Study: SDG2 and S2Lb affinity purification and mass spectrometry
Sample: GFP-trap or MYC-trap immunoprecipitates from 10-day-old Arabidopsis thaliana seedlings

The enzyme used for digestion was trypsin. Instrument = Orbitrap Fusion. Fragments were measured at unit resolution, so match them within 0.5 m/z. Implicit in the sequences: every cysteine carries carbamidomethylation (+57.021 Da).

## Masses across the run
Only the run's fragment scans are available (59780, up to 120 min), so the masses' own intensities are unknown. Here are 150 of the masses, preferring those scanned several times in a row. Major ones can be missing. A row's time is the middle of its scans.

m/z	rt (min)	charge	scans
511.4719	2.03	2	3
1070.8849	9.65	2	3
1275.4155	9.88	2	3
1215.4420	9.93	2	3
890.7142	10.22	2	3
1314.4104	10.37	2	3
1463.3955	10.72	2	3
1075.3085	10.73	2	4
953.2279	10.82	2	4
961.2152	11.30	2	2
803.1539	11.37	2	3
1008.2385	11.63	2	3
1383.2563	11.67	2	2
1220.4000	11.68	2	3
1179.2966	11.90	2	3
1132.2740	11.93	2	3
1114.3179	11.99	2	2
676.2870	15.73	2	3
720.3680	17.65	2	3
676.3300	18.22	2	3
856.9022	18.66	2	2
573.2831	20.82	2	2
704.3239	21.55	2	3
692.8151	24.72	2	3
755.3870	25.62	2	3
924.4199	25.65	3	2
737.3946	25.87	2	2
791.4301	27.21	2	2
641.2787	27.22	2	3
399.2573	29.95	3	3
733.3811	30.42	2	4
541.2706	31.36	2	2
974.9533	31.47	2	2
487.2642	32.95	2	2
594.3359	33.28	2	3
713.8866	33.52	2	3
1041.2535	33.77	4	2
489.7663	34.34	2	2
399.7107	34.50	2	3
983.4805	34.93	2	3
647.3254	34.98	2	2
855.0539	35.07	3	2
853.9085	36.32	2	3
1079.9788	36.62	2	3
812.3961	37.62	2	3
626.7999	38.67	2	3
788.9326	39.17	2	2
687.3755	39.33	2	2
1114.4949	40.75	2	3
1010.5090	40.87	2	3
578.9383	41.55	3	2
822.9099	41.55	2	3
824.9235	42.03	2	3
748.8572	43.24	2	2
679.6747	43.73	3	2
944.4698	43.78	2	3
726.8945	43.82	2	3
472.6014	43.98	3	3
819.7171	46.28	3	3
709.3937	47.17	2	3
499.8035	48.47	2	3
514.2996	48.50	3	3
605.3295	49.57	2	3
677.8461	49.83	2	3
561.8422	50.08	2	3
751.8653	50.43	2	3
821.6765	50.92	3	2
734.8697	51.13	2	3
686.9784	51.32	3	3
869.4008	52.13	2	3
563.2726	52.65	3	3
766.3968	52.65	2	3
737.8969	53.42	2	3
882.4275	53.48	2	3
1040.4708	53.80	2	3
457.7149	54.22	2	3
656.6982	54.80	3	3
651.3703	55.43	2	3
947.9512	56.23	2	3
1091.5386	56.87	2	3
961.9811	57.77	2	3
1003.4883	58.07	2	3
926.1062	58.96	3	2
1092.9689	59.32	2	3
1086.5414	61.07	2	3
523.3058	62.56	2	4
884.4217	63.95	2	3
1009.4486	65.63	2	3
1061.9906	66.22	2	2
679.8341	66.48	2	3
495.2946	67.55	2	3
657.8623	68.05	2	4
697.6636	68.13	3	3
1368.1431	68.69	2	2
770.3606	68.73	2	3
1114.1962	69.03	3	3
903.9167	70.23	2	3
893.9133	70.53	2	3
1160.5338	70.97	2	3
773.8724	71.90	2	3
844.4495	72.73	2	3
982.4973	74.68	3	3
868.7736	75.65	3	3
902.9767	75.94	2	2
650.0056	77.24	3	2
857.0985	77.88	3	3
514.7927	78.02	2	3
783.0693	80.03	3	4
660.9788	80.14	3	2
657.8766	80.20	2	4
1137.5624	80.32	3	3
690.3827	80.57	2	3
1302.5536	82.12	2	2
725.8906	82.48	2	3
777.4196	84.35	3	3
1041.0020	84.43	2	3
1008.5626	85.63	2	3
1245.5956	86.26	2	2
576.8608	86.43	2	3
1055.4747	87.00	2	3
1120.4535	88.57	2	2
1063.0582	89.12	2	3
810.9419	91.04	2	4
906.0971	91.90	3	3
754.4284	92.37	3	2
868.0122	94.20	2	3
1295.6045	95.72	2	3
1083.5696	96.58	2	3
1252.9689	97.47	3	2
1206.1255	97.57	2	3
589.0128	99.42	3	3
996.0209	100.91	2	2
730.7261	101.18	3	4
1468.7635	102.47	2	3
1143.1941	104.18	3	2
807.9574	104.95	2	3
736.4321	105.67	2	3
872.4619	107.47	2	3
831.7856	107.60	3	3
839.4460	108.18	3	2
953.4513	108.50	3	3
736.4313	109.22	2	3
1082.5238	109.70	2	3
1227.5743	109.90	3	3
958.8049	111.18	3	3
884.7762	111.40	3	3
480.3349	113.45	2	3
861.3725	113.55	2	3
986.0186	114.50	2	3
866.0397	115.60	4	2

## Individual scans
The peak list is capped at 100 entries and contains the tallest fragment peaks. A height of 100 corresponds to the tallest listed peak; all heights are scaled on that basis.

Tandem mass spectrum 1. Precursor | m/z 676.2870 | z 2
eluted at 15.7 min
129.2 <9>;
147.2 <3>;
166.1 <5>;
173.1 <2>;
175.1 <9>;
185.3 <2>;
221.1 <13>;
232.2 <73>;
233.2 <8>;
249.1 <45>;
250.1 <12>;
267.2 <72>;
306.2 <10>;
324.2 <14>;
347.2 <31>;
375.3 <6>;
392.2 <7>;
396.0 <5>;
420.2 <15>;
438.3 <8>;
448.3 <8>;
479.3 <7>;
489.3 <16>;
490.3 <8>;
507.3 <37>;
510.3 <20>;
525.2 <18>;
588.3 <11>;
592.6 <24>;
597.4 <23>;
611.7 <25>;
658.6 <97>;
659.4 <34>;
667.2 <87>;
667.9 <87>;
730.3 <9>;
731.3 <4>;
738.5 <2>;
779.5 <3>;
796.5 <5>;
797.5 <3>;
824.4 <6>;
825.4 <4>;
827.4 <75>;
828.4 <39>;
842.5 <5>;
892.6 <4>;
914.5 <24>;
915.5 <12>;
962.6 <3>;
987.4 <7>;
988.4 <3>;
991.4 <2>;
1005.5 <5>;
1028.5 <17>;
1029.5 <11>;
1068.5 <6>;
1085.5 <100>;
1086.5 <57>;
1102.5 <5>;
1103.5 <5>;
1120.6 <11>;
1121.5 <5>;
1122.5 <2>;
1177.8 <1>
Peak labels:
m/z 175.1: y1 +R
m/z 232.2: y2 +G
m/z 347.2: y3 +D
m/z 510.3: y4 +Y
m/z 730.3: y6 +GY
m/z 827.4: y7 +P
m/z 914.5: y8 +S
m/z 1028.5: y9 +N
m/z 1085.5: y10 +G
m/z 611.7: y11²⁺ +H
m/z 267.2: b2 +EH
m/z 324.2: b3 +G
m/z 438.3: b4 +N
m/z 525.2: b5 +S
m/z 842.5: b8 +PGY
m/z 1005.5: b9 +Y
m/z 1120.6: b10 +D
m/z 1068.5: y10-NH3
m/z 249.1: b2-H2O
m/z 306.2: b3-H2O
m/z 420.2: b4-H2O
m/z 507.3: b5-H2O
m/z 824.4: b8-H2O
m/z 987.4: b9-H2O
m/z 1102.5: b10-H2O
m/z 667.2: precursor-H2O²⁺
m/z 731.3: y6 isotope
m/z 828.4: y7 isotope
m/z 915.5: y8 isotope
m/z 1029.5: y9 isotope
m/z 1086.5: y10 isotope
m/z 1121.5: b10 isotope
Ranked matches:
1) EHGNSPGYYDGR | very high, 99%
Source protein: Ribulose bisphosphate carboxylase small subunit 1A, chloroplastic (RBCS-1A, P10795)

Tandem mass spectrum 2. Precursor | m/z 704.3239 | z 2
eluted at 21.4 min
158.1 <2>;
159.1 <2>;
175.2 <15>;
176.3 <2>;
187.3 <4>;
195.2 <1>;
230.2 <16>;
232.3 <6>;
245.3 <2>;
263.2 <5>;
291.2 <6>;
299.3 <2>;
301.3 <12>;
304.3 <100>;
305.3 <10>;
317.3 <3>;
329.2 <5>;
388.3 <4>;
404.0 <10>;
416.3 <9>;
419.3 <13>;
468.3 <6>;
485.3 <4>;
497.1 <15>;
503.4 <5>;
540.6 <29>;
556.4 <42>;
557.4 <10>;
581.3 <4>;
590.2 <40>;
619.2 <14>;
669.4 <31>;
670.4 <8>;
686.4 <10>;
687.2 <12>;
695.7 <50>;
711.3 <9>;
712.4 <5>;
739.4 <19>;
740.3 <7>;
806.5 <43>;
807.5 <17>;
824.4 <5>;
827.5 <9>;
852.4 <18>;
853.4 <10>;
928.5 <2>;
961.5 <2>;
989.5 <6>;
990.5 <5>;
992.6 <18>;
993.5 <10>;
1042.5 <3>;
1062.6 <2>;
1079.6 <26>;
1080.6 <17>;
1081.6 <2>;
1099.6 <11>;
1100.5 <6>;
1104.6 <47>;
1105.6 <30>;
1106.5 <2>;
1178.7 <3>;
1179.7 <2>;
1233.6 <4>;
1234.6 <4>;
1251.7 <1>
Peak labels:
m/z 175.2: y1 +R
m/z 304.3: y2 +E
m/z 419.3: y3 +D
m/z 556.4: y4 +H
m/z 669.4: y5 +I
m/z 806.5: y6 +H
m/z 404.0: y6²⁺
m/z 992.6: y7 +W
m/z 497.1: y7²⁺
m/z 1079.6: y8 +S
m/z 540.6: y8²⁺
m/z 1178.7: y9 +V
m/z 590.2: y9²⁺
m/z 230.2: b3 +GGD
m/z 329.2: b4 +V
m/z 416.3: b5 +S
m/z 739.4: b7 +WH
m/z 852.4: b8 +I
m/z 989.5: b9 +H
m/z 1104.6: b10 +D
m/z 1233.6: b11 +E
m/z 1062.6: y8-NH3
m/z 301.3: a4
m/z 388.3: a5
m/z 824.4: a8
m/z 961.5: a9
m/z 695.7: precursor-H2O²⁺
m/z 159.1: imm. W
m/z 557.4: y4 isotope
m/z 670.4: y5 isotope
m/z 740.3: b7 isotope
m/z 807.5: y6 isotope
m/z 853.4: b8 isotope
m/z 993.5: y7 isotope
m/z 1080.6: y8 isotope
m/z 1105.6: b10 isotope
m/z 1179.7: y9 isotope
m/z 1234.6: b11 isotope
Ranked matches:
1) GGDVSWHIHDER | very high, 99%
Source protein: Aminomethyltransferase, mitochondrial (GDCST, O65396)

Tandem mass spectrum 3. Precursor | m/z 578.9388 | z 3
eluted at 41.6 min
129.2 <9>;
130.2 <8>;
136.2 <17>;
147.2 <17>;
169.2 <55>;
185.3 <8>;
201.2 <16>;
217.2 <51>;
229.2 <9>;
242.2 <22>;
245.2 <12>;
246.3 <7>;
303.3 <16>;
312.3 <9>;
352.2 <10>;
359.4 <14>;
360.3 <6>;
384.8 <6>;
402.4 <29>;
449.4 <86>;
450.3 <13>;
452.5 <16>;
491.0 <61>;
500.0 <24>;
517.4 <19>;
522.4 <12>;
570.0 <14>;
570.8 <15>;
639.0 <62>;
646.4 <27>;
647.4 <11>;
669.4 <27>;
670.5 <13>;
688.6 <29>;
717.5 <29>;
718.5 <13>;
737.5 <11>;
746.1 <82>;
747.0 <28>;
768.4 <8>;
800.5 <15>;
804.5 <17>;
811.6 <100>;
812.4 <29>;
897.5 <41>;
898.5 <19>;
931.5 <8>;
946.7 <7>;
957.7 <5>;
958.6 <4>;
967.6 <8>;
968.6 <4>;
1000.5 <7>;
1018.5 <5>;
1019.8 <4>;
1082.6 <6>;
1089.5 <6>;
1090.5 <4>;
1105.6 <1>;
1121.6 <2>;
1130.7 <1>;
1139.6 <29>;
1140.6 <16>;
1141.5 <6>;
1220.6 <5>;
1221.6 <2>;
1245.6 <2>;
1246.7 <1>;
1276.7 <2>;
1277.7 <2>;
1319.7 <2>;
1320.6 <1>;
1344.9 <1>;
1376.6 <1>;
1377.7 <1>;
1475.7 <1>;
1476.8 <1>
Peak labels:
m/z 147.2: y1 +K
m/z 303.3: y3 +GV
m/z 402.4: y4 +V
m/z 517.4: y5 +D
m/z 646.4: y6 +E
m/z 717.5: y7 +A
m/z 359.4: y7²⁺
m/z 804.5: y8 +S
m/z 967.6: y9 +Y
m/z 1082.6: y10 +D
m/z 1139.6: y11 +G
m/z 1276.7: y12 +H
m/z 639.0: y12²⁺
m/z 688.6: y13²⁺ +V
m/z 746.1: y14²⁺ +D
m/z 811.6: y15²⁺ +M
m/z 245.2: b2 +LM
m/z 768.4: b7
m/z 384.8: b7²⁺
m/z 931.5: b8 +Y
m/z 1018.5: b9 +S
m/z 1089.5: b10 +A
m/z 129.2: y1-H2O
m/z 229.2: y2-NH3
m/z 1121.6: y11-H2O
m/z 1000.5: b9-H2O
m/z 217.2: a2
m/z 136.2: imm. Y
m/z 647.4: y6 isotope
m/z 718.5: y7 isotope
m/z 968.6: y9 isotope
m/z 1090.5: b10 isotope
m/z 1140.6: y11 isotope
Ranked matches:
1) LMDVHGDYSAEDVGVK | very high, 99%
Source protein: Small ribosomal subunit protein eS1z (RPS3AA, Q9CAV0)

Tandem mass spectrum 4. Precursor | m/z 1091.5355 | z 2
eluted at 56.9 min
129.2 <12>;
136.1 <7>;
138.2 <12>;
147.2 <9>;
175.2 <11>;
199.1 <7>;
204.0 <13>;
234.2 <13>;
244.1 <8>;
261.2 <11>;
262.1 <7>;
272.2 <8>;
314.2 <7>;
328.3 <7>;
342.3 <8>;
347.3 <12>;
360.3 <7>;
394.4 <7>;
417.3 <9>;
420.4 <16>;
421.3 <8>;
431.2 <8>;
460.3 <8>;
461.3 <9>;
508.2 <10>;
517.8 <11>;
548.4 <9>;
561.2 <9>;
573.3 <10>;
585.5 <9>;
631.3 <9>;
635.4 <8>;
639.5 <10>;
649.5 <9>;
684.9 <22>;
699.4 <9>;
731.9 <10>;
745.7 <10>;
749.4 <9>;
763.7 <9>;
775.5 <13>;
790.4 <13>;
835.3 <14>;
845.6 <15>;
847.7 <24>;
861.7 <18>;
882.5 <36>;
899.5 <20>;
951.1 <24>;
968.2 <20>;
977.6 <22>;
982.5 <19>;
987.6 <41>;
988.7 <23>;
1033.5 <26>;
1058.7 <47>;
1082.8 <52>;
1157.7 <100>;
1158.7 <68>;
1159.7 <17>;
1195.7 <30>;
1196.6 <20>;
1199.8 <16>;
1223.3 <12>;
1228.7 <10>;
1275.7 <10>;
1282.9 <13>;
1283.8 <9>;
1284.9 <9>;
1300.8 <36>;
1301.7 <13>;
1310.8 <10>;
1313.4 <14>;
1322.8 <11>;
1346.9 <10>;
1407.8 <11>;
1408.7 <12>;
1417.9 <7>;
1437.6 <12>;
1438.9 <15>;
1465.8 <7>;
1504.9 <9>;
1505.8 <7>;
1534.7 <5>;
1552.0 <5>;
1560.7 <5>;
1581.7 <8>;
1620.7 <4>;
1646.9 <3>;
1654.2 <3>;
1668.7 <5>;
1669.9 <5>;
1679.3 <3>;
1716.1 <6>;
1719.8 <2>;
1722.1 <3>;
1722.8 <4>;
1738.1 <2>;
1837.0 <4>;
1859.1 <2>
Peak labels:
m/z 147.2: y1 +K
m/z 234.2: y2 +S
m/z 347.3: y3 +L
m/z 460.3: y4 +I
m/z 775.5: y7 +ADE
m/z 987.6: y9 +PD
m/z 1300.8: y12 +PTD
m/z 1437.6: y13 +H
m/z 1552.0: y14 +N
m/z 847.7: y16²⁺ +AA
m/z 261.2: b2 +FI
m/z 360.3: b3 +V
m/z 631.3: b6 +EAA
m/z 745.7: b7 +N
m/z 882.5: b8 +H
m/z 1195.7: b11 +PTD
m/z 1407.8: b13 +PD
m/z 1722.8: b16 +ADE
m/z 129.2: y1-H2O
m/z 1534.7: y14-NH3
m/z 342.3: b3-H2O
m/z 1275.7: b12-NH3
m/z 461.3: a4
m/z 1082.8: precursor-H2O²⁺
m/z 988.7: y9 isotope
m/z 1196.6: b11 isotope
m/z 1301.7: y12 isotope
m/z 1408.7: b13 isotope
Ranked matches:
1) FIVEAANHPTDPDADEILSK | very high, 99%
Source protein: Glutamate dehydrogenase 2 (GDH2, Q38946)

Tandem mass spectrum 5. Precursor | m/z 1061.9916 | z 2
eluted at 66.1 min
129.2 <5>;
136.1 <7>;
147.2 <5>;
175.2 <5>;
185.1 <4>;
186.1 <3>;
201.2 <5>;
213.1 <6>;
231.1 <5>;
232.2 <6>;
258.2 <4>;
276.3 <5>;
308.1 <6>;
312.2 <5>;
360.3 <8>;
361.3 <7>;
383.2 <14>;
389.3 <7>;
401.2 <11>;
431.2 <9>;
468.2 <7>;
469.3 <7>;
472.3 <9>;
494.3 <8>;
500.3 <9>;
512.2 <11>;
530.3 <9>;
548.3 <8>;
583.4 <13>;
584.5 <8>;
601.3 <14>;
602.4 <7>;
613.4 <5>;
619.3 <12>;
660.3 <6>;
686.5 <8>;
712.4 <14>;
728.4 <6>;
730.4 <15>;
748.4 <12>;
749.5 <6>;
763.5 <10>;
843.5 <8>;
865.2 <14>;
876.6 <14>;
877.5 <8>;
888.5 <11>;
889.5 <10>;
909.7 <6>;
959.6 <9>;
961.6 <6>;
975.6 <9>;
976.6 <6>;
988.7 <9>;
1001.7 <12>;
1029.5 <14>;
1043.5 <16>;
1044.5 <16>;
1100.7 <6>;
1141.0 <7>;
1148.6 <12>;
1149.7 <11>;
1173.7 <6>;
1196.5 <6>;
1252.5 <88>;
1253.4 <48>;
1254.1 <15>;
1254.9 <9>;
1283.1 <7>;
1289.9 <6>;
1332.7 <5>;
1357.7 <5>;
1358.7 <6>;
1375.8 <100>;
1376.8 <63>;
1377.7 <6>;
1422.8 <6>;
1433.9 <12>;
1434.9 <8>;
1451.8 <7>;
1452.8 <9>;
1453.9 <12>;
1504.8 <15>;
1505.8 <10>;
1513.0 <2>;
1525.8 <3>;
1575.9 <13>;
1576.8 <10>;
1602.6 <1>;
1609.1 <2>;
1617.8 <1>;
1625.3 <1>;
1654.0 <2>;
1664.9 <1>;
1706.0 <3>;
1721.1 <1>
Peak labels:
m/z 147.2: y1 +K
m/z 276.3: y2 +E
m/z 389.3: y3 +I
m/z 763.5: y6 +NEM
m/z 876.6: y7 +L
m/z 975.6: y8 +V
m/z 1375.8: y12
m/z 1504.8: y13 +E
m/z 1575.9: y14 +A
m/z 231.1: b2 +ET
m/z 548.3: b5 +STE
m/z 619.3: b6 +A
m/z 748.4: b7 +E
m/z 1148.6: b11
m/z 129.2: y1-H2O
m/z 258.2: y2-H2O
m/z 1173.7: y10-H2O
m/z 1357.7: y12-H2O
m/z 1358.7: y12-NH3
m/z 988.7: y18-H2O²⁺
m/z 213.1: b2-H2O
m/z 401.2: b4-H2O
m/z 530.3: b5-H2O
m/z 601.3: b6-H2O
m/z 730.4: b7-H2O
m/z 1332.7: a13
m/z 602.4: b6-H2O isotope
m/z 749.5: b7 isotope
m/z 877.5: y7 isotope
m/z 976.6: y8 isotope
m/z 1376.8: y12 isotope
m/z 1505.8: y13 isotope
m/z 1576.8: y14 isotope
Ranked matches:
1) ETSTEAEPSSEVLNEMIEK | very high, 99%
Source protein: Acetyl-coenzyme A carboxylase carboxyl transferase subunit alpha, chloroplastic (CAC3, Q9LD43)

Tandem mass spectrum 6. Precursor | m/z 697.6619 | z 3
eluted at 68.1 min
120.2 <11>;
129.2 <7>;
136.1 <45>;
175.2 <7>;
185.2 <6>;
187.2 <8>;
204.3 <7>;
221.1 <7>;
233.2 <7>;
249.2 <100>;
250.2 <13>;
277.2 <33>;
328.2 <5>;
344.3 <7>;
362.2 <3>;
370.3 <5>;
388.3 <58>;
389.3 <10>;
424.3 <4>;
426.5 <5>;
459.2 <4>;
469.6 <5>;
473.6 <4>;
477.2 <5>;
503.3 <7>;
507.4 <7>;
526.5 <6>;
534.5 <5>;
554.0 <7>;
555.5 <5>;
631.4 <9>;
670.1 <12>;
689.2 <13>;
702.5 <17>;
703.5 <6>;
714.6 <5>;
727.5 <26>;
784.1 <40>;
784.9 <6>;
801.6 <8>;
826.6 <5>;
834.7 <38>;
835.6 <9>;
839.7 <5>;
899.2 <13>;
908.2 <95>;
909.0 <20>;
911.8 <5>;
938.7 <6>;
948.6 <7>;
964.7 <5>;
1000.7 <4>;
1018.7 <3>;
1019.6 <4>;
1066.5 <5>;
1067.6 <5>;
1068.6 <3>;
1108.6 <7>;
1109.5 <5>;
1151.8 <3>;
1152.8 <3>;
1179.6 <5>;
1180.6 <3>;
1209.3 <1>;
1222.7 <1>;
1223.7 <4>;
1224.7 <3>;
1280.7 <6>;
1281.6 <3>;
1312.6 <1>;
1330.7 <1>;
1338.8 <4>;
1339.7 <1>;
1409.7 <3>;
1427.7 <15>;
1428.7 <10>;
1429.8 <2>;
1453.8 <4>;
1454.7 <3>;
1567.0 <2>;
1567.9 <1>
Peak labels:
m/z 204.3: y2 +GK
m/z 388.3: y4 +PS
m/z 503.3: y5 +D
m/z 631.4: y6 +K
m/z 702.5: y7 +A
m/z 801.6: y8 +V
m/z 948.6: y9 +F
m/z 1108.6: y10 +C
m/z 1223.7: y11 +D
m/z 1338.8: y12 +D
m/z 670.1: y12²⁺
m/z 1453.8: y13 +D
m/z 727.5: y13²⁺
m/z 784.1: y14²⁺ +I
m/z 834.7: y15²⁺ +T
m/z 908.2: y16²⁺ +F
m/z 277.2: b2 +YI
m/z 424.3: b3 +F
m/z 129.2: y1-H2O
m/z 187.2: y2-NH3
m/z 899.2: y16-H2O²⁺
m/z 507.4: b4-H2O
m/z 249.2: a2
m/z 120.2: imm. F
m/z 136.1: imm. Y
m/z 389.3: y4 isotope
m/z 703.5: y7 isotope
m/z 1109.5: y10 isotope
m/z 1224.7: y11 isotope
m/z 1339.7: y12 isotope
m/z 1454.7: y13 isotope
Ranked matches:
1) YIFTIDDDCFVAKDPSGK | very high, 99%
Source protein: UDP-arabinopyranose mutase 1 (RGP1, Q9SRT9) (or a close relative)

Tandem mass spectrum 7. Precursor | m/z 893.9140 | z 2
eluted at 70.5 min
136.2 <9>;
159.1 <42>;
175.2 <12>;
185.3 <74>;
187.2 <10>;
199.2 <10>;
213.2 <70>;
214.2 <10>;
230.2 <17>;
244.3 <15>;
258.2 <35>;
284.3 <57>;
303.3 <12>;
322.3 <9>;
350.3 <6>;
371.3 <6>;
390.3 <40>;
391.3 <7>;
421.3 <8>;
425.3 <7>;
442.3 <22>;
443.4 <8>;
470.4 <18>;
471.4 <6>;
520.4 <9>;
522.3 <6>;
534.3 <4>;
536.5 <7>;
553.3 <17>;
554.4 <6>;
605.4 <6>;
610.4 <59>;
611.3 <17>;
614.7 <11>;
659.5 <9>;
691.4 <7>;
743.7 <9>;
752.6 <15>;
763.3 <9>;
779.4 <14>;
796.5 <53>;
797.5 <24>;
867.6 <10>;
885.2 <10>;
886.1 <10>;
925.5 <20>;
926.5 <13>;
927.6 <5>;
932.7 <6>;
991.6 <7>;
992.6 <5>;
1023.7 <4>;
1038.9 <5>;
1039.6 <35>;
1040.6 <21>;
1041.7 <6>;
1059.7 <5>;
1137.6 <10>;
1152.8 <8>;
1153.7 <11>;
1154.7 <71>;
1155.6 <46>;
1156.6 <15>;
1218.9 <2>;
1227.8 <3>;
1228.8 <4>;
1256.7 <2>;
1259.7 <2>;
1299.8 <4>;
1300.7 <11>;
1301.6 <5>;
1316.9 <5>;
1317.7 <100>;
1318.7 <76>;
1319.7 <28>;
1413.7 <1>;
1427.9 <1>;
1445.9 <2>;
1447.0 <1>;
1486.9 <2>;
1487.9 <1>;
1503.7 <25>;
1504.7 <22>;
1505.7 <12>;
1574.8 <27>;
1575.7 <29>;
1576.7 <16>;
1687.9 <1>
Peak labels:
m/z 175.2: y1 +R
m/z 303.3: y2 +Q
m/z 390.3: y3 +S
m/z 553.3: y4 +Y
m/z 610.4: y5 +G
m/z 796.5: y6 +W
m/z 925.5: y7 +E
m/z 1039.6: y8 +N
m/z 520.4: y8²⁺
m/z 1154.7: y9 +D
m/z 1317.7: y10 +Y
m/z 659.5: y10²⁺
m/z 1503.7: y11 +W
m/z 752.6: y11²⁺
m/z 1574.8: y12 +A
m/z 1687.9: y13 +I
m/z 213.2: b2 +VI
m/z 284.3: b3 +A
m/z 470.4: b4 +W
m/z 991.6: b8
m/z 536.5: y4-NH3
m/z 779.4: y6-NH3
m/z 1137.6: y9-NH3
m/z 1299.8: y10-H2O
m/z 1300.7: y10-NH3
m/z 185.3: a2
m/z 442.3: a4
m/z 605.4: a5
m/z 885.2: precursor-H2O²⁺
m/z 136.2: imm. Y
m/z 159.1: imm. W
m/z 391.3: y3 isotope
m/z 471.4: b4 isotope
m/z 554.4: y4 isotope
m/z 611.3: y5 isotope
m/z 797.5: y6 isotope
m/z 926.5: y7 isotope
m/z 992.6: b8 isotope
m/z 1040.6: y8 isotope
m/z 1155.6: y9 isotope
m/z 1301.6: y10-NH3 isotope
m/z 1318.7: y10 isotope
m/z 1504.7: y11 isotope
m/z 1575.7: y12 isotope
Ranked matches:
1) VIAWYDNEWGYSQR | very high, 99%
Source protein: Glyceraldehyde-3-phosphate dehydrogenase GAPA1, chloroplastic (GAPA1, P25856) (or a close relative)

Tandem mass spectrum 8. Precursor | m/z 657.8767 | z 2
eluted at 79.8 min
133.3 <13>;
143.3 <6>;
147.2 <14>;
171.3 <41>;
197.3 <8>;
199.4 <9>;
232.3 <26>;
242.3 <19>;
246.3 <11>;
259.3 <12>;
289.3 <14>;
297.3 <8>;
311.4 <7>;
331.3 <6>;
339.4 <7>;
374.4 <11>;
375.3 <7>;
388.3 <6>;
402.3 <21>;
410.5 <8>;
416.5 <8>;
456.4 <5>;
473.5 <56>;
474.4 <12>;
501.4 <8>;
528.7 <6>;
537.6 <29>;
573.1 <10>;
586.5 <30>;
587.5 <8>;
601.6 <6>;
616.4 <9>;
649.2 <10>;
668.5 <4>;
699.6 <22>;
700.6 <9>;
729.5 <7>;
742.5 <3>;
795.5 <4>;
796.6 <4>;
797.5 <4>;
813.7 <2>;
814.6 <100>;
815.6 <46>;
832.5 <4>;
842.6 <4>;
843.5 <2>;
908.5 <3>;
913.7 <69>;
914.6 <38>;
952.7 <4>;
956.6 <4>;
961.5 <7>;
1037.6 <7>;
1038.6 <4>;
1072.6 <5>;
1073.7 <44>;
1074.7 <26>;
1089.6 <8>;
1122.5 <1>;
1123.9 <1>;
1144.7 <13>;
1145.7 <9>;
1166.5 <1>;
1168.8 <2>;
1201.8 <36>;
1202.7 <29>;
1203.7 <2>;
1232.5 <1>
Peak labels:
m/z 147.2: y1 +K
m/z 246.3: y2 +V
m/z 416.5: y4 +GL
m/z 473.5: y5 +G
m/z 586.5: y6 +L
m/z 699.6: y7 +L
m/z 814.6: y8 +D
m/z 913.7: y9 +V
m/z 1073.7: y10 +C
m/z 537.6: y10²⁺
m/z 1144.7: y11 +A
m/z 573.1: y11²⁺
m/z 1201.8: y12 +G
m/z 601.6: y12²⁺
m/z 171.3: b2 +LG
m/z 242.3: b3 +A
m/z 402.3: b4 +C
m/z 501.4: b5 +V
m/z 616.4: b6 +D
m/z 729.5: b7 +L
m/z 842.6: b8 +L
m/z 956.6: b10 +GG
m/z 1168.8: b12 +LV
m/z 456.4: y5-NH3
m/z 143.3: a2
m/z 374.4: a4
m/z 649.2: precursor-H2O²⁺
m/z 474.4: y5 isotope
m/z 587.5: y6 isotope
m/z 700.6: y7 isotope
m/z 815.6: y8 isotope
m/z 843.5: b8 isotope
m/z 914.6: y9 isotope
m/z 1074.7: y10 isotope
m/z 1145.7: y11 isotope
m/z 1202.7: y12 isotope
Ranked matches:
1) LGACVDLLGGLVK | very high, 99%
Source protein: Bifunctional inhibitor/plant lipid transfer protein/seed storage helical domain-containing protein (AN1_LOCUS7698, A0A654ESF6)

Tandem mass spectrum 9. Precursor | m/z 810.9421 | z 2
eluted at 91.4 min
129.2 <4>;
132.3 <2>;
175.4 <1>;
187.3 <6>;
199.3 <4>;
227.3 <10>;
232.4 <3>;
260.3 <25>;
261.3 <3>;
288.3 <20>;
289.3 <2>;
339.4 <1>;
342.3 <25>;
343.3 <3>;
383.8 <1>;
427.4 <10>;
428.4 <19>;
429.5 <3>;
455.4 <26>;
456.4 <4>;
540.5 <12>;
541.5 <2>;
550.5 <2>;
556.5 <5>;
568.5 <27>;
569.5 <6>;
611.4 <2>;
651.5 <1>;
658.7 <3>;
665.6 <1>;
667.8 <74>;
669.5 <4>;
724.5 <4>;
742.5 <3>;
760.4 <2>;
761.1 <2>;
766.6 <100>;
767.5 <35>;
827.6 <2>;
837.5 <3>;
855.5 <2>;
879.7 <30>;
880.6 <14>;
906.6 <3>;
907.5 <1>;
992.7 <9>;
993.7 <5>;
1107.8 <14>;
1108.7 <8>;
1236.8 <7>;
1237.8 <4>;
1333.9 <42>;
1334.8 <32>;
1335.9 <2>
Peak labels:
m/z 232.4: y2 +GR
m/z 428.4: y4 +PV
m/z 556.5: y5 +Q
m/z 669.5: y6 +L
m/z 766.6: y7 +P
m/z 879.7: y8 +L
m/z 992.7: y9 +I
m/z 1107.8: y10 +D
m/z 1236.8: y11 +E
m/z 1333.9: y12 +P
m/z 667.8: y12²⁺
m/z 288.3: b2 +TW
m/z 742.5: b6
m/z 855.5: b7 +L
m/z 651.5: y6-H2O
m/z 611.4: b5-H2O
m/z 724.5: b6-H2O
m/z 837.5: b7-H2O
m/z 260.3: a2
m/z 429.5: y4 isotope
m/z 767.5: y7 isotope
m/z 880.6: y8 isotope
m/z 993.7: y9 isotope
m/z 1108.7: y10 isotope
m/z 1237.8: y11 isotope
m/z 1334.8: y12 isotope
Ranked matches:
1) TWPEDILPLQPVGR | very high, 99%
Source protein: Catalase-2 (CAT2, P25819)

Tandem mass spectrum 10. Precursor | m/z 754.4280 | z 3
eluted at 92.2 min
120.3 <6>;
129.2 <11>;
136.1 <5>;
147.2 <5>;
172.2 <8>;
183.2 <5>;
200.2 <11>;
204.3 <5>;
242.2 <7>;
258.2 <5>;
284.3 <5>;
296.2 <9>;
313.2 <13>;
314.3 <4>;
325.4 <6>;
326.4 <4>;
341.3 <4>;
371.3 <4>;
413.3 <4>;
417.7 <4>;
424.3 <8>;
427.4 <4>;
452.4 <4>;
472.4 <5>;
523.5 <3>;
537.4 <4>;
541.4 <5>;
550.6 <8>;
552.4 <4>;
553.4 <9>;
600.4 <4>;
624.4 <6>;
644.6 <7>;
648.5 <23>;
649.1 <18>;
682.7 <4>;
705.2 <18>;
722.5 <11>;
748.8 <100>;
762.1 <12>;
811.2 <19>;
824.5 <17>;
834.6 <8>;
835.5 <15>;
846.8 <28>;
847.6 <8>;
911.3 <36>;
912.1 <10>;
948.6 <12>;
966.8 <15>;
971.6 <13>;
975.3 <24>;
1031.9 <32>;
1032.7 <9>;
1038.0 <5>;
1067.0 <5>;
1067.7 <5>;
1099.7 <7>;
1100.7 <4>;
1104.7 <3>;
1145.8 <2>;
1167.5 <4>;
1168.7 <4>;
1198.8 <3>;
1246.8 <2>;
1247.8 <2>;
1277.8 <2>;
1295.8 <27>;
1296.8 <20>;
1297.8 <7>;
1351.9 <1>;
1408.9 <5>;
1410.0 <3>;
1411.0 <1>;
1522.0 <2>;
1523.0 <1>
Peak labels:
m/z 147.2: y1 +K
m/z 204.3: y2 +G
m/z 452.4: y4 +FT
m/z 824.5: y7 +PQF
m/z 971.6: y8 +F
m/z 1099.7: y9 +K
m/z 550.6: y9²⁺
m/z 1198.8: y10 +V
m/z 1295.8: y11 +P
m/z 648.5: y11²⁺
m/z 1408.9: y12 +L
m/z 705.2: y12²⁺
m/z 1522.0: y13 +I
m/z 811.2: y14²⁺ +V
m/z 846.8: y15²⁺ +A
m/z 911.3: y16²⁺ +E
m/z 975.3: y17²⁺ +Q
m/z 1031.9: y18²⁺ +L
m/z 200.2: b2 +QA
m/z 313.2: b3 +L
m/z 129.2: y1-H2O
m/z 183.2: b2-NH3
m/z 296.2: b3-NH3
m/z 424.3: b4-NH3
m/z 552.4: b5-H2O
m/z 553.4: b5-NH3
m/z 624.4: b6-NH3
m/z 722.5: b7-H2O
m/z 835.5: b8-H2O
m/z 948.6: b9-H2O
m/z 523.5: b10-H2O²⁺
m/z 1145.8: b11-NH3
m/z 172.2: a2
m/z 748.8: precursor-H2O³⁺
m/z 120.3: imm. F
m/z 1100.7: y9 isotope
m/z 1296.8: y11 isotope
m/z 1410.0: y12 isotope
m/z 1523.0: y13 isotope
Ranked matches:
1) QALQEAVILPVKFPQFFTGK | very high, 99%
Source protein: Protein SUPPRESSOR OF K(+) TRANSPORT GROWTH DEFECT 1 (SKD1, Q9ZNT0)

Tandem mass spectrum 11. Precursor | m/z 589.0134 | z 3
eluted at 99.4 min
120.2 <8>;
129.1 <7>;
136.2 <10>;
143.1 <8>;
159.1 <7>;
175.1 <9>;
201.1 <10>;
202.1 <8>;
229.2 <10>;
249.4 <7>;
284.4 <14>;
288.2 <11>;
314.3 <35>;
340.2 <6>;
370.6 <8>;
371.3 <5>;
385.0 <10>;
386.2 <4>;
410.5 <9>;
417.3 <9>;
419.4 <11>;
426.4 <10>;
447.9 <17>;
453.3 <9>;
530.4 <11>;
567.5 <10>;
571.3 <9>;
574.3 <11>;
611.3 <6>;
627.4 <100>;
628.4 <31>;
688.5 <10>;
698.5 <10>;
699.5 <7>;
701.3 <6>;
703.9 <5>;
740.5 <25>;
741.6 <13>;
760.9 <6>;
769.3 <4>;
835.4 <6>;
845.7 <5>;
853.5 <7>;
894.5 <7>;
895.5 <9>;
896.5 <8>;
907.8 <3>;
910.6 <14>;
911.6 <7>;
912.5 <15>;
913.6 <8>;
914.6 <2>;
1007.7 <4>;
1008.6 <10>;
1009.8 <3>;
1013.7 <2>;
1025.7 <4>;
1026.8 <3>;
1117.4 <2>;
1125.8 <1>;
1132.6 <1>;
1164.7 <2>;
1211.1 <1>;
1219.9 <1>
Peak labels:
m/z 175.1: y1 +R
m/z 288.2: y2 +I
m/z 417.3: y3 +E
m/z 530.4: y4 +L
m/z 627.4: y5 +P
m/z 314.3: y5²⁺
m/z 740.5: y6 +L
m/z 853.5: y7 +L
m/z 910.6: y8 +G
m/z 1125.8: y10 +NT
m/z 912.5: b9
m/z 1025.7: b10 +L
m/z 453.3: b4-NH3
m/z 419.4: b8-H2O²⁺
m/z 894.5: b9-H2O
m/z 895.5: b9-NH3
m/z 447.9: b9-H2O²⁺
m/z 1008.6: b10-NH3
m/z 628.4: y5 isotope
m/z 741.6: y6 isotope
m/z 911.6: y8 isotope
m/z 913.6: b9 isotope
m/z 1009.8: b10-NH3 isotope
m/z 1026.8: b10 isotope
Ranked matches:
1) QIIDLGNTGLLPLEIR | very high, 99%
Source protein: Selenium-binding protein 2 (SBP2, Q93WN0)

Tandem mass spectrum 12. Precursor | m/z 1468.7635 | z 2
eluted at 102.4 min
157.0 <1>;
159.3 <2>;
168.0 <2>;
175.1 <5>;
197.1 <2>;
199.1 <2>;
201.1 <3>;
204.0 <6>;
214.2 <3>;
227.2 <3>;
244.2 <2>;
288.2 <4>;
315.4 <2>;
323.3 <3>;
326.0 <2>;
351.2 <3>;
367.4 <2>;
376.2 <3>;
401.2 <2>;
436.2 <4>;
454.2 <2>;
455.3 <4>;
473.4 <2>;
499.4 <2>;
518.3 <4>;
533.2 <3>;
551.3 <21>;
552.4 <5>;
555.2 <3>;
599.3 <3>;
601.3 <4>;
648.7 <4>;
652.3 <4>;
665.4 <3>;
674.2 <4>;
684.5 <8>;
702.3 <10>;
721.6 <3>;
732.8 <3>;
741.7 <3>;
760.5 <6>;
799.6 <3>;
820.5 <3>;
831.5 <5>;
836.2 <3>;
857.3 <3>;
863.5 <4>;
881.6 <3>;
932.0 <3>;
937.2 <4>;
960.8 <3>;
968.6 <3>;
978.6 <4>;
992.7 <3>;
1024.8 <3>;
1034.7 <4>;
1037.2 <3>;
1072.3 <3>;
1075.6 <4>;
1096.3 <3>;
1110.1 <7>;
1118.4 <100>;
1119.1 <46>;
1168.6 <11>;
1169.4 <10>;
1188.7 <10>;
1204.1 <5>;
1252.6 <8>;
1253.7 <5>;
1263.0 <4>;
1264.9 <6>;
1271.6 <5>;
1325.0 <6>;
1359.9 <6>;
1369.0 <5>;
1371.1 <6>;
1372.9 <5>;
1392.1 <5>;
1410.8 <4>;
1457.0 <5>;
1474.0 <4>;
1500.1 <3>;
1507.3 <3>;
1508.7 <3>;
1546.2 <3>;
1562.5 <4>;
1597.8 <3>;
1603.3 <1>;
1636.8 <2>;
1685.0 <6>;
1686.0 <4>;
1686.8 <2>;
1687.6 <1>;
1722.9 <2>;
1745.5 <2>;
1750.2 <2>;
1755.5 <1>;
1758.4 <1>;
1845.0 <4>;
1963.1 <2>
Peak labels:
m/z 175.1: y1 +R
m/z 288.2: y2 +L
m/z 401.2: y3 +L
m/z 760.5: y8
m/z 831.5: y9 +A
m/z 978.6: y10 +F
m/z 1188.7: y12 +PI
m/z 1685.0: y17
m/z 1118.4: y22²⁺
m/z 1168.6: y23²⁺ +T
m/z 201.1: b2 +EA
m/z 454.2: b5 +PVG
m/z 601.3: b6 +F
m/z 702.3: b7 +T
m/z 1252.6: b12
m/z 599.3: y6-NH3
m/z 436.2: b5-H2O
m/z 684.5: b7-H2O
m/z 1253.7: b12 isotope
m/z 1686.0: y17 isotope
Ranked matches:
1) EAPVGFTPPQLDPNTPSPIFAGSTGGLLR | very high, 99%
Source protein: Photosystem I reaction center subunit II-1, chloroplastic (psaD1, Q9S7H1) (or a close relative)

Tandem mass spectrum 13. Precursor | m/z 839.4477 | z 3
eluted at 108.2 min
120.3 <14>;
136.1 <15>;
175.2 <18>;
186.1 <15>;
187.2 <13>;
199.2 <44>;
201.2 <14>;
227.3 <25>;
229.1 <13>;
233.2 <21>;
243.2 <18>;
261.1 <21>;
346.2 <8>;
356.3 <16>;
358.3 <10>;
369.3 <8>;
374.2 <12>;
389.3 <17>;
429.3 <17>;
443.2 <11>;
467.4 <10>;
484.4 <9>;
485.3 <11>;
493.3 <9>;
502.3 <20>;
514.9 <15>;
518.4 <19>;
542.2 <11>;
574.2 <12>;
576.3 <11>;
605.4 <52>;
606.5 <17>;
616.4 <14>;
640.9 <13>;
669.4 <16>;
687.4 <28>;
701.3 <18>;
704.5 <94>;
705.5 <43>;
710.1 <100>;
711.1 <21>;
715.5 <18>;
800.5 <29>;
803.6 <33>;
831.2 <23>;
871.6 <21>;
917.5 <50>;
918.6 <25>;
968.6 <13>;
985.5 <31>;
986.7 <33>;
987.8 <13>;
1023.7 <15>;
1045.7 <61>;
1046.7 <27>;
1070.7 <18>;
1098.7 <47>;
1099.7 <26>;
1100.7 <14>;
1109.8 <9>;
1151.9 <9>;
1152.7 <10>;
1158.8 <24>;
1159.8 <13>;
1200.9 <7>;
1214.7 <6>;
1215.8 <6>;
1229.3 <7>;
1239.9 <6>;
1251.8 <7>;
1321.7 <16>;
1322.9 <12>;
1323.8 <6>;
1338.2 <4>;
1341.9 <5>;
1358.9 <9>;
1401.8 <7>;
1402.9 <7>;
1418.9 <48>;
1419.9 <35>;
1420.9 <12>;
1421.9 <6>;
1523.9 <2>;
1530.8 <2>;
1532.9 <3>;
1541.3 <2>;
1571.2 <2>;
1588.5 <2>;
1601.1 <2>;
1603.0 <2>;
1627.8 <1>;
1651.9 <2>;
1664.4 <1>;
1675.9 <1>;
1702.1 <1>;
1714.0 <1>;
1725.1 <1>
Peak labels:
m/z 175.2: y1 +R
m/z 389.3: y3 +TL
m/z 518.4: y4 +E
m/z 605.4: y5 +S
m/z 704.5: y6 +V
m/z 803.6: y7 +V
m/z 917.5: y8 +N
m/z 1045.7: y9 +Q
m/z 1158.8: y10 +L
m/z 1321.7: y11 +Y
m/z 1418.9: y12 +P
m/z 710.1: y12²⁺
m/z 227.3: b2 +LI
m/z 356.3: b3 +E
m/z 485.3: b4 +E
m/z 243.2: b4²⁺
m/z 687.4: b6 +SD
m/z 800.5: b7 +I
m/z 871.6: b8 +A
m/z 985.5: b9 +N
m/z 1098.7: b10 +L
m/z 1714.0: b15
m/z 1401.8: y12-NH3
m/z 467.4: b4-H2O
m/z 669.4: b6-H2O
m/z 968.6: b9-NH3
m/z 199.2: a2
m/z 136.1: imm. Y
m/z 606.5: y5 isotope
m/z 705.5: y6 isotope
m/z 918.6: y8 isotope
m/z 1046.7: y9 isotope
m/z 1099.7: b10 isotope
m/z 1159.8: y10 isotope
m/z 1322.9: y11 isotope
m/z 1402.9: y12-NH3 isotope
m/z 1419.9: y12 isotope
Ranked matches:
1) LIEESDIANLPYLQNVVSETLR | very high, 99%
Source protein: Cytochrome P450 81F4 (CYP81F4, Q9SZU1)

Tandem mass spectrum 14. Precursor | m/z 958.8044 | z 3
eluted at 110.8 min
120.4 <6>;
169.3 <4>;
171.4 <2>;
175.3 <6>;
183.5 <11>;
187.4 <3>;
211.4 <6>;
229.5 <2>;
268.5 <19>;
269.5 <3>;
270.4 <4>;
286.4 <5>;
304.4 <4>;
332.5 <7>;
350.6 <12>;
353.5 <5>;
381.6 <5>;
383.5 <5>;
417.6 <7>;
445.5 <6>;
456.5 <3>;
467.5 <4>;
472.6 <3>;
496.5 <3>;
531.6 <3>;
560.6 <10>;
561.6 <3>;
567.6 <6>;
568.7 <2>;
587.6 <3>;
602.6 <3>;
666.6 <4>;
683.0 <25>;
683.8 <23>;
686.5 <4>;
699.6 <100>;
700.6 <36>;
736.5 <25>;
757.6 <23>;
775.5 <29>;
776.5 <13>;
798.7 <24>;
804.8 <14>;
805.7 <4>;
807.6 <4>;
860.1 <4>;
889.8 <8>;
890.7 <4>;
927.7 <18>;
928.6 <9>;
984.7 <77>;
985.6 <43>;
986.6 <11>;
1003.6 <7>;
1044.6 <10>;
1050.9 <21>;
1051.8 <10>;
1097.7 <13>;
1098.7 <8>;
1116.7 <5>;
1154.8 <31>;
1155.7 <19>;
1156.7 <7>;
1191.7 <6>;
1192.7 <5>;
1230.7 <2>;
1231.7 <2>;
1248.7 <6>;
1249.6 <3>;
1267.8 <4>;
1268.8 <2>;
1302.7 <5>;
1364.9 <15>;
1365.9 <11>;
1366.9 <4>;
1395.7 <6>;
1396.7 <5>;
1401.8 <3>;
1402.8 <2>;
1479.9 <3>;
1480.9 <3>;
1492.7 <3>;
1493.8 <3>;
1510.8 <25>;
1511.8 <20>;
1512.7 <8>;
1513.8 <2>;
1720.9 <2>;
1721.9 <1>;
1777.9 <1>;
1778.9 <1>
Peak labels:
m/z 175.3: y1 +R
m/z 531.6: y4 +NLE
m/z 602.6: y5 +A
m/z 699.6: y6 +P
m/z 350.6: y6²⁺
m/z 798.7: y7 +V
m/z 927.7: y8 +E
m/z 984.7: y9 +G
m/z 1097.7: y10 +L
m/z 1154.8: y11 +G
m/z 1267.8: y12 +L
m/z 1364.9: y13 +P
m/z 683.0: y13²⁺
m/z 1479.9: y14 +D
m/z 1050.9: y20²⁺
m/z 169.3: b2 +PA
m/z 445.5: b4 +YL
m/z 560.6: b5 +D
m/z 775.5: b8 +GSA
m/z 1044.6: b11 +PGD
m/z 1191.7: b12 +F
m/z 1248.7: b13 +G
m/z 1395.7: b14 +F
m/z 1510.8: b15 +D
m/z 804.8: b16²⁺ +P
m/z 1720.9: b17 +L
m/z 1777.9: b18 +G
m/z 889.8: b18²⁺
m/z 686.5: b7-H2O
m/z 757.6: b8-H2O
m/z 1230.7: b13-H2O
m/z 120.4: imm. F
m/z 561.6: b5 isotope
m/z 700.6: y6 isotope
m/z 776.5: b8 isotope
m/z 928.6: y8 isotope
m/z 985.6: y9 isotope
m/z 1098.7: y10 isotope
m/z 1155.7: y11 isotope
m/z 1192.7: b12 isotope
m/z 1231.7: b13-H2O isotope
m/z 1249.6: b13 isotope
m/z 1268.8: y12 isotope
m/z 1365.9: y13 isotope
m/z 1396.7: b14 isotope
m/z 1480.9: y14 isotope
m/z 1511.8: b15 isotope
m/z 1721.9: b17 isotope
m/z 1778.9: b18 isotope
Ranked matches:
1) PAYLDGSAPGDFGFDPLGLGEVPANLER | very high, 99%
Source protein: Chlorophyll a-b binding protein 6, chloroplastic (LHCA1, Q01667)

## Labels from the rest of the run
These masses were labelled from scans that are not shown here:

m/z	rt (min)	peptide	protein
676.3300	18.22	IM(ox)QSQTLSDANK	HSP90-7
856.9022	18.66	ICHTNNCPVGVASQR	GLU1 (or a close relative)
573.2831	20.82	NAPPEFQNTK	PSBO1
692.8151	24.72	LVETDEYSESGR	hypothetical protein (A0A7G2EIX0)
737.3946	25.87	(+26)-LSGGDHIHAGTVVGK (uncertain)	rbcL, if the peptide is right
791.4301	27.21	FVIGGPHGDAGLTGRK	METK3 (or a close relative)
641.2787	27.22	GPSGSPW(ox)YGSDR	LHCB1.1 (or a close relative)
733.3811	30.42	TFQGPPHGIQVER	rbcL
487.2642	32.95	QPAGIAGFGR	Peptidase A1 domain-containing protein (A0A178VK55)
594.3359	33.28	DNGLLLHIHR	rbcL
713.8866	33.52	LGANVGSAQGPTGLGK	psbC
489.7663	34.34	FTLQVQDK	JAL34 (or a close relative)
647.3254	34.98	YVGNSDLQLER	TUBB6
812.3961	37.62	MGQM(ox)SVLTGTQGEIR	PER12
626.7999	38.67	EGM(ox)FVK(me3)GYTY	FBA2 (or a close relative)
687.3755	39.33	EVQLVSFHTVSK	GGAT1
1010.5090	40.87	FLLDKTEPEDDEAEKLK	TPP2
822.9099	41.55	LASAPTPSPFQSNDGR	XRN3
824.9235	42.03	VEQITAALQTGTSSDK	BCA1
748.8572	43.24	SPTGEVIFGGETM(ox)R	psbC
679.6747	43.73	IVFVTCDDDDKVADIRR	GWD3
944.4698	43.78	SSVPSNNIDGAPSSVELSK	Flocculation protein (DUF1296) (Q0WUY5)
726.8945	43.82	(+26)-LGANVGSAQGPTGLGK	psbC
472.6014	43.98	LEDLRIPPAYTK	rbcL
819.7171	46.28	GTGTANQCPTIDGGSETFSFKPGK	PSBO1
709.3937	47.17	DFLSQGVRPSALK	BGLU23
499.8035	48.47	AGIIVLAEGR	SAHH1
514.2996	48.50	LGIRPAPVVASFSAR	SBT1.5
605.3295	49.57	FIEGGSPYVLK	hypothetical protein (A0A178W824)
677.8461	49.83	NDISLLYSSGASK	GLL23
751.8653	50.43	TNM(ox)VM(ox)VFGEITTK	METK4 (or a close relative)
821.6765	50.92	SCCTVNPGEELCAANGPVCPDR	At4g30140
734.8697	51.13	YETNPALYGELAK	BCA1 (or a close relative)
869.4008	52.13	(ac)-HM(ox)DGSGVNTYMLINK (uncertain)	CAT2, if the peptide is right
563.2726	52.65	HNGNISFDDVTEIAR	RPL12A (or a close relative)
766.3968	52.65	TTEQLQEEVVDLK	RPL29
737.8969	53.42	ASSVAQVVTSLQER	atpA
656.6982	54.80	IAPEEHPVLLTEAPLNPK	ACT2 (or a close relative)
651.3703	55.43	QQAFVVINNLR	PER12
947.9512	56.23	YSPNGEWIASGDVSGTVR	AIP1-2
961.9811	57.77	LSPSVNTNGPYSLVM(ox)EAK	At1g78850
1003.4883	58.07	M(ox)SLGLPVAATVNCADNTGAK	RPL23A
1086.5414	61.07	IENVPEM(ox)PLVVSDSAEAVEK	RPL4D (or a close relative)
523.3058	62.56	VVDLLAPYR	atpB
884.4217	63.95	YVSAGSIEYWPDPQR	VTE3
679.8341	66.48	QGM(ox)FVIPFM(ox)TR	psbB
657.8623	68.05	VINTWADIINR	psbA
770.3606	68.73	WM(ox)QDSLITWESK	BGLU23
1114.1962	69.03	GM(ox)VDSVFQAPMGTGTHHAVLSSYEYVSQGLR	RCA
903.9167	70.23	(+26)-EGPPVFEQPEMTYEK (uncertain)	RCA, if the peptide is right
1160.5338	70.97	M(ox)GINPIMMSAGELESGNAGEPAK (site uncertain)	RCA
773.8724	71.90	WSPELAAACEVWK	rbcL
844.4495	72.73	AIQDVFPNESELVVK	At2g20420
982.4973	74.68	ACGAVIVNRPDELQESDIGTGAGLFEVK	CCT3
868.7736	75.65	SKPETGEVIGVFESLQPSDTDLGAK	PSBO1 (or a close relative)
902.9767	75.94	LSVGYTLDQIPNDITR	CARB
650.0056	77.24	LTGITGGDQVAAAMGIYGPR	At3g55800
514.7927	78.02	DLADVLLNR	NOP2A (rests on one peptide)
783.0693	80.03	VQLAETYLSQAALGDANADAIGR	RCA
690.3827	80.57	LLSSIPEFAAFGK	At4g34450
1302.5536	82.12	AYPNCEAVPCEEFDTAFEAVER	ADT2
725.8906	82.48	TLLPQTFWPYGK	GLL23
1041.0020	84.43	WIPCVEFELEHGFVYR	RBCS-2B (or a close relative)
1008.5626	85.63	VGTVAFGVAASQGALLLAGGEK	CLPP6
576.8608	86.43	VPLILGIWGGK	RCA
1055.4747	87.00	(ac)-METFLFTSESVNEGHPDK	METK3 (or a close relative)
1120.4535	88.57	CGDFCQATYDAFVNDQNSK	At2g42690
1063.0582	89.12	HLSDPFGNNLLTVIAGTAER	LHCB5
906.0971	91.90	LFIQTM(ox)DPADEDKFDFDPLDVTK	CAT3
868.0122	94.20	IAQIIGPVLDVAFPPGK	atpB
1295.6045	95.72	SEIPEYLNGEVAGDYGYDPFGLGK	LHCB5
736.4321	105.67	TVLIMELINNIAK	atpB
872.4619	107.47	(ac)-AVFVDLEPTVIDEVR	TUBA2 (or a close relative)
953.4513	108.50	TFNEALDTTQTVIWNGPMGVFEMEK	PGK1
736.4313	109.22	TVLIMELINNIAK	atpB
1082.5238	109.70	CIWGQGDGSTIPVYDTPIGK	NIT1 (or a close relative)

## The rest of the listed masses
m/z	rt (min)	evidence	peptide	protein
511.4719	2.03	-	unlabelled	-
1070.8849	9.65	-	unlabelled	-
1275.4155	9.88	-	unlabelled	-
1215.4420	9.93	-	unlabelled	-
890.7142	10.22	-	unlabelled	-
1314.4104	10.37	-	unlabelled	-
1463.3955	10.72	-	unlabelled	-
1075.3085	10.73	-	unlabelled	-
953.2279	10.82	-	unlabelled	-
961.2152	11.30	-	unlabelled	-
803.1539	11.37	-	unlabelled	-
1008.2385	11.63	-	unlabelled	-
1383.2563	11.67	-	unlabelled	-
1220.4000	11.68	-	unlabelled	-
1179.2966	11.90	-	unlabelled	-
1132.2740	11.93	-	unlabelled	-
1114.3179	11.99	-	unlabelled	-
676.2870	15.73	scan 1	EHGNSPGYYDGR	RBCS-1A
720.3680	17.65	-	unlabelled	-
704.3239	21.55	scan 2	GGDVSWHIHDER	GDCST
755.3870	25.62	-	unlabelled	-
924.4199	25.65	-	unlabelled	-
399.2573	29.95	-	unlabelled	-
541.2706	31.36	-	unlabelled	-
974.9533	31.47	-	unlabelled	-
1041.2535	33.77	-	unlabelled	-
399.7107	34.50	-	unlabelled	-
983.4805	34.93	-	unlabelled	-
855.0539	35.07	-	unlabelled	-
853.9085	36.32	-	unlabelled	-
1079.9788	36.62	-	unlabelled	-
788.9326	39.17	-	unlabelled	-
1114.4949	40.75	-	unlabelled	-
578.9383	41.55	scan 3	LMDVHGDYSAEDVGVK	RPS3AA
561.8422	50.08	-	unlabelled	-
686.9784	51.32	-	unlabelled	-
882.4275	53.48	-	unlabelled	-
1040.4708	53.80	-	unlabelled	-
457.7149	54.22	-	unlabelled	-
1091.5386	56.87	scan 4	FIVEAANHPTDPDADEILSK	GDH2
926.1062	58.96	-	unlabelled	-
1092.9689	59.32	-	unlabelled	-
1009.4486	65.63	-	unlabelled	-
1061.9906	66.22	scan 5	ETSTEAEPSSEVLNEMIEK	CAC3
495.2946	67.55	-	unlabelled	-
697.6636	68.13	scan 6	YIFTIDDDCFVAKDPSGK	RGP1 (or a close relative)
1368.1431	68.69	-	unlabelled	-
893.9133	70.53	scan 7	VIAWYDNEWGYSQR	GAPA1 (or a close relative)
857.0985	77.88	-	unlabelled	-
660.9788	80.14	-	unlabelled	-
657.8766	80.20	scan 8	LGACVDLLGGLVK	Bifunctional inhibitor/plant lipid transfer protein/seed storage helical domain-containing protein (A0A654ESF6)
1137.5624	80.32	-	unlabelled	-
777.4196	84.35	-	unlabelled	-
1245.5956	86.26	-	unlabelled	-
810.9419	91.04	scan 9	TWPEDILPLQPVGR	CAT2
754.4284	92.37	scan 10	QALQEAVILPVKFPQFFTGK	SKD1
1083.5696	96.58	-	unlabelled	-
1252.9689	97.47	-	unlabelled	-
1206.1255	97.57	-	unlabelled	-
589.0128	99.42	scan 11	QIIDLGNTGLLPLEIR	SBP2
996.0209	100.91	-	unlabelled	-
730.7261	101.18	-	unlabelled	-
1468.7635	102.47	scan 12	EAPVGFTPPQLDPNTPSPIFAGSTGGLLR	psaD1 (or a close relative)
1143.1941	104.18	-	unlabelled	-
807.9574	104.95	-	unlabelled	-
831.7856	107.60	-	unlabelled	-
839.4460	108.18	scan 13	LIEESDIANLPYLQNVVSETLR	CYP81F4
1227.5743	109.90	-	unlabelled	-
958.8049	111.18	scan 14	PAYLDGSAPGDFGFDPLGLGEVPANLER	LHCA1
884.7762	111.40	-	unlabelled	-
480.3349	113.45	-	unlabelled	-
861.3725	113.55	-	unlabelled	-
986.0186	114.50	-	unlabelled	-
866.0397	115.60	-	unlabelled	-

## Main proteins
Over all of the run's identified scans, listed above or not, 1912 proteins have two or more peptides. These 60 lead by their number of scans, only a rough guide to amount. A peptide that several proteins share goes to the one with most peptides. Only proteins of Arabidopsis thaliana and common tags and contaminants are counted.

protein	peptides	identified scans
Ribulose bisphosphate carboxylase large chain (rbcL, O03042)	52	294
Ribulose bisphosphate carboxylase/oxygenase activase, chloroplastic (RCA, P10896)	45	210
Beta-glucosidase 23 (BGLU23, Q9SR37)	48	189
Tripeptidyl-peptidase 2 (TPP2, F4JVN6)	76	133
ATP synthase subunit beta, chloroplastic (atpB, P19366)	38	124
Ferredoxin-dependent glutamate synthase 1, chloroplastic/mitochondrial (GLU1, Q9ZNZ7)	60	108
Keratin, type II cytoskeletal 1 (KRT1, P04264, Homo sapiens), a common contaminant	56	107
Elongation factor 2 (LOS1, Q9ASR1)	49	107
Tubulin beta-6 chain (TUBB6, P29514)	34	106
Protein REDUCED CHLOROPLAST COVERAGE 1 (REC1, F4HS99)	67	104
Adenosylhomocysteinase 1 (SAHH1, O23255)	41	103
Elongation factor 1-alpha 1 (A1, P0DH99)	27	93
Catalase-2 (CAT2, P25819)	26	83
Aminomethyltransferase, mitochondrial (GDCST, O65396)	26	83
Chlorophyll a-b binding protein CP26, chloroplastic (LHCB5, Q9XF89)	23	77
Acetyl-coenzyme A carboxylase carboxyl transferase subunit alpha, chloroplastic (CAC3, Q9LD43)	49	76
Photosystem II CP47 reaction center protein (psbB, P56777)	21	76
Acetyl-coenzyme A carboxylase carboxyl transferase subunit beta, chloroplastic (accD, P56765)	36	74
Keratin, type II cytoskeletal 2 epidermal (KRT2, P35908, Homo sapiens), a common contaminant	40	71
Keratin, type I cytoskeletal 10 (KRT10, P13645, Homo sapiens), a common contaminant	28	69
ATP synthase subunit alpha, chloroplastic (atpA, P56757)	26	69
PYK10-binding protein 1 (PBP1, O04314)	20	68
Chlorophyll a-b binding protein 2, chloroplastic (LHCB1.1, P0CJ48) (or a close relative)	23	67
Tubulin alpha-2 chain (TUBA2, B9DGT7)	22	67
Jacalin-related lectin 34 (JAL34, O04310)	29	66
Heat shock 70 kDa protein 1 (HSP70-1, P22953)	37	65
Beta carbonic anhydrase 1, chloroplastic (BCA1, P27140)	21	65
Glyceraldehyde-3-phosphate dehydrogenase GAPC2, cytosolic (GAPC2, Q9FX54)	22	64
Glyceraldehyde-3-phosphate dehydrogenase GAPA1, chloroplastic (GAPA1, P25856)	27	61
adenosine kinase (AT9943_LOCUS18202, A0A7G2F5E9)	30	60
S-adenosylmethionine synthase 3 (METK3, Q9SJL8)	29	60
Keratin, type I cytoskeletal 9 (KRT9, P35527, Homo sapiens), a common contaminant	29	59
Elongation factor Tu, chloroplastic (TUFA, P17745)	25	59
Acetyl-CoA carboxylase 1 (ACC1, Q38970)	51	58
Clathrin heavy chain 1 (CHC1, Q0WNJ6)	46	58
Photosystem II CP43 reaction center protein (psbC, P56778)	17	56
Probable histone-arginine methyltransferase 1.3 (PRMT13, Q84W92)	25	54
Actin-2 (ACT2, Q96292)	23	53
Glutamine synthetase, chloroplastic/mitochondrial (GLN2, Q43127)	24	52
Chaperone protein ClpC1, chloroplastic (CLPC1, Q9FI56)	39	51
Ribulose bisphosphate carboxylase small subunit 2B, chloroplastic (RBCS-2B, P10797) (or a close relative)	16	51
Nodulin/glutamine synthase-like protein (NODGS, F4J9A0)	34	48
Protein SUPPRESSOR OF K(+) TRANSPORT GROWTH DEFECT 1 (SKD1, Q9ZNT0)	27	48
Glutamate--glyoxylate aminotransferase 1 (GGAT1, Q9LR30)	25	48
Phospholipase A1-IIdelta (At2g42690, Q9SJI7)	20	48
Carbamoyl phosphate synthase arginine-specific large chain, chloroplastic (CARB, Q42601)	36	47
(S)-2-hydroxy-acid oxidase (AT9943_LOCUS11023, A0A7G2EKV9)	31	46
Nitrilase 1 (NIT1, P32961)	18	46
Glyceraldehyde-3-phosphate dehydrogenase GAPB, chloroplastic (GAPB, P25857)	24	44
Inactive GDSL esterase/lipase-like protein 23 (GLL23, Q8W4H8)	18	44
Bifunctional inhibitor/plant lipid transfer protein/seed storage helical domain-containing protein (AN1_LOCUS7698, A0A654ESF6)	9	43
RAF-like serine/threonine-protein kinase 24 (RAF24, O64768)	30	42
Fructose-bisphosphate aldolase 2, chloroplastic (FBA2, Q944G9)	20	42
Catalase-3 (CAT3, Q42547)	16	42
ATPase 2, plasma membrane-type (AHA2, P19456)	31	41
Asparagine synthetase [glutamine-hydrolyzing] 2 (ASN2, Q9LV77)	21	41
Probable elongation factor 1-gamma 2 (At1g57720, Q9FVT2)	22	40
Uncharacterized protein (AXX17_At5g42130, A0A178UIR5)	19	40
Chlorophyll a-b binding protein, chloroplastic (AN1_LOCUS1714, A0A654EA44)	10	40
Coatomer subunit alpha-2 (At2g21390, Q9SJT9)	36	39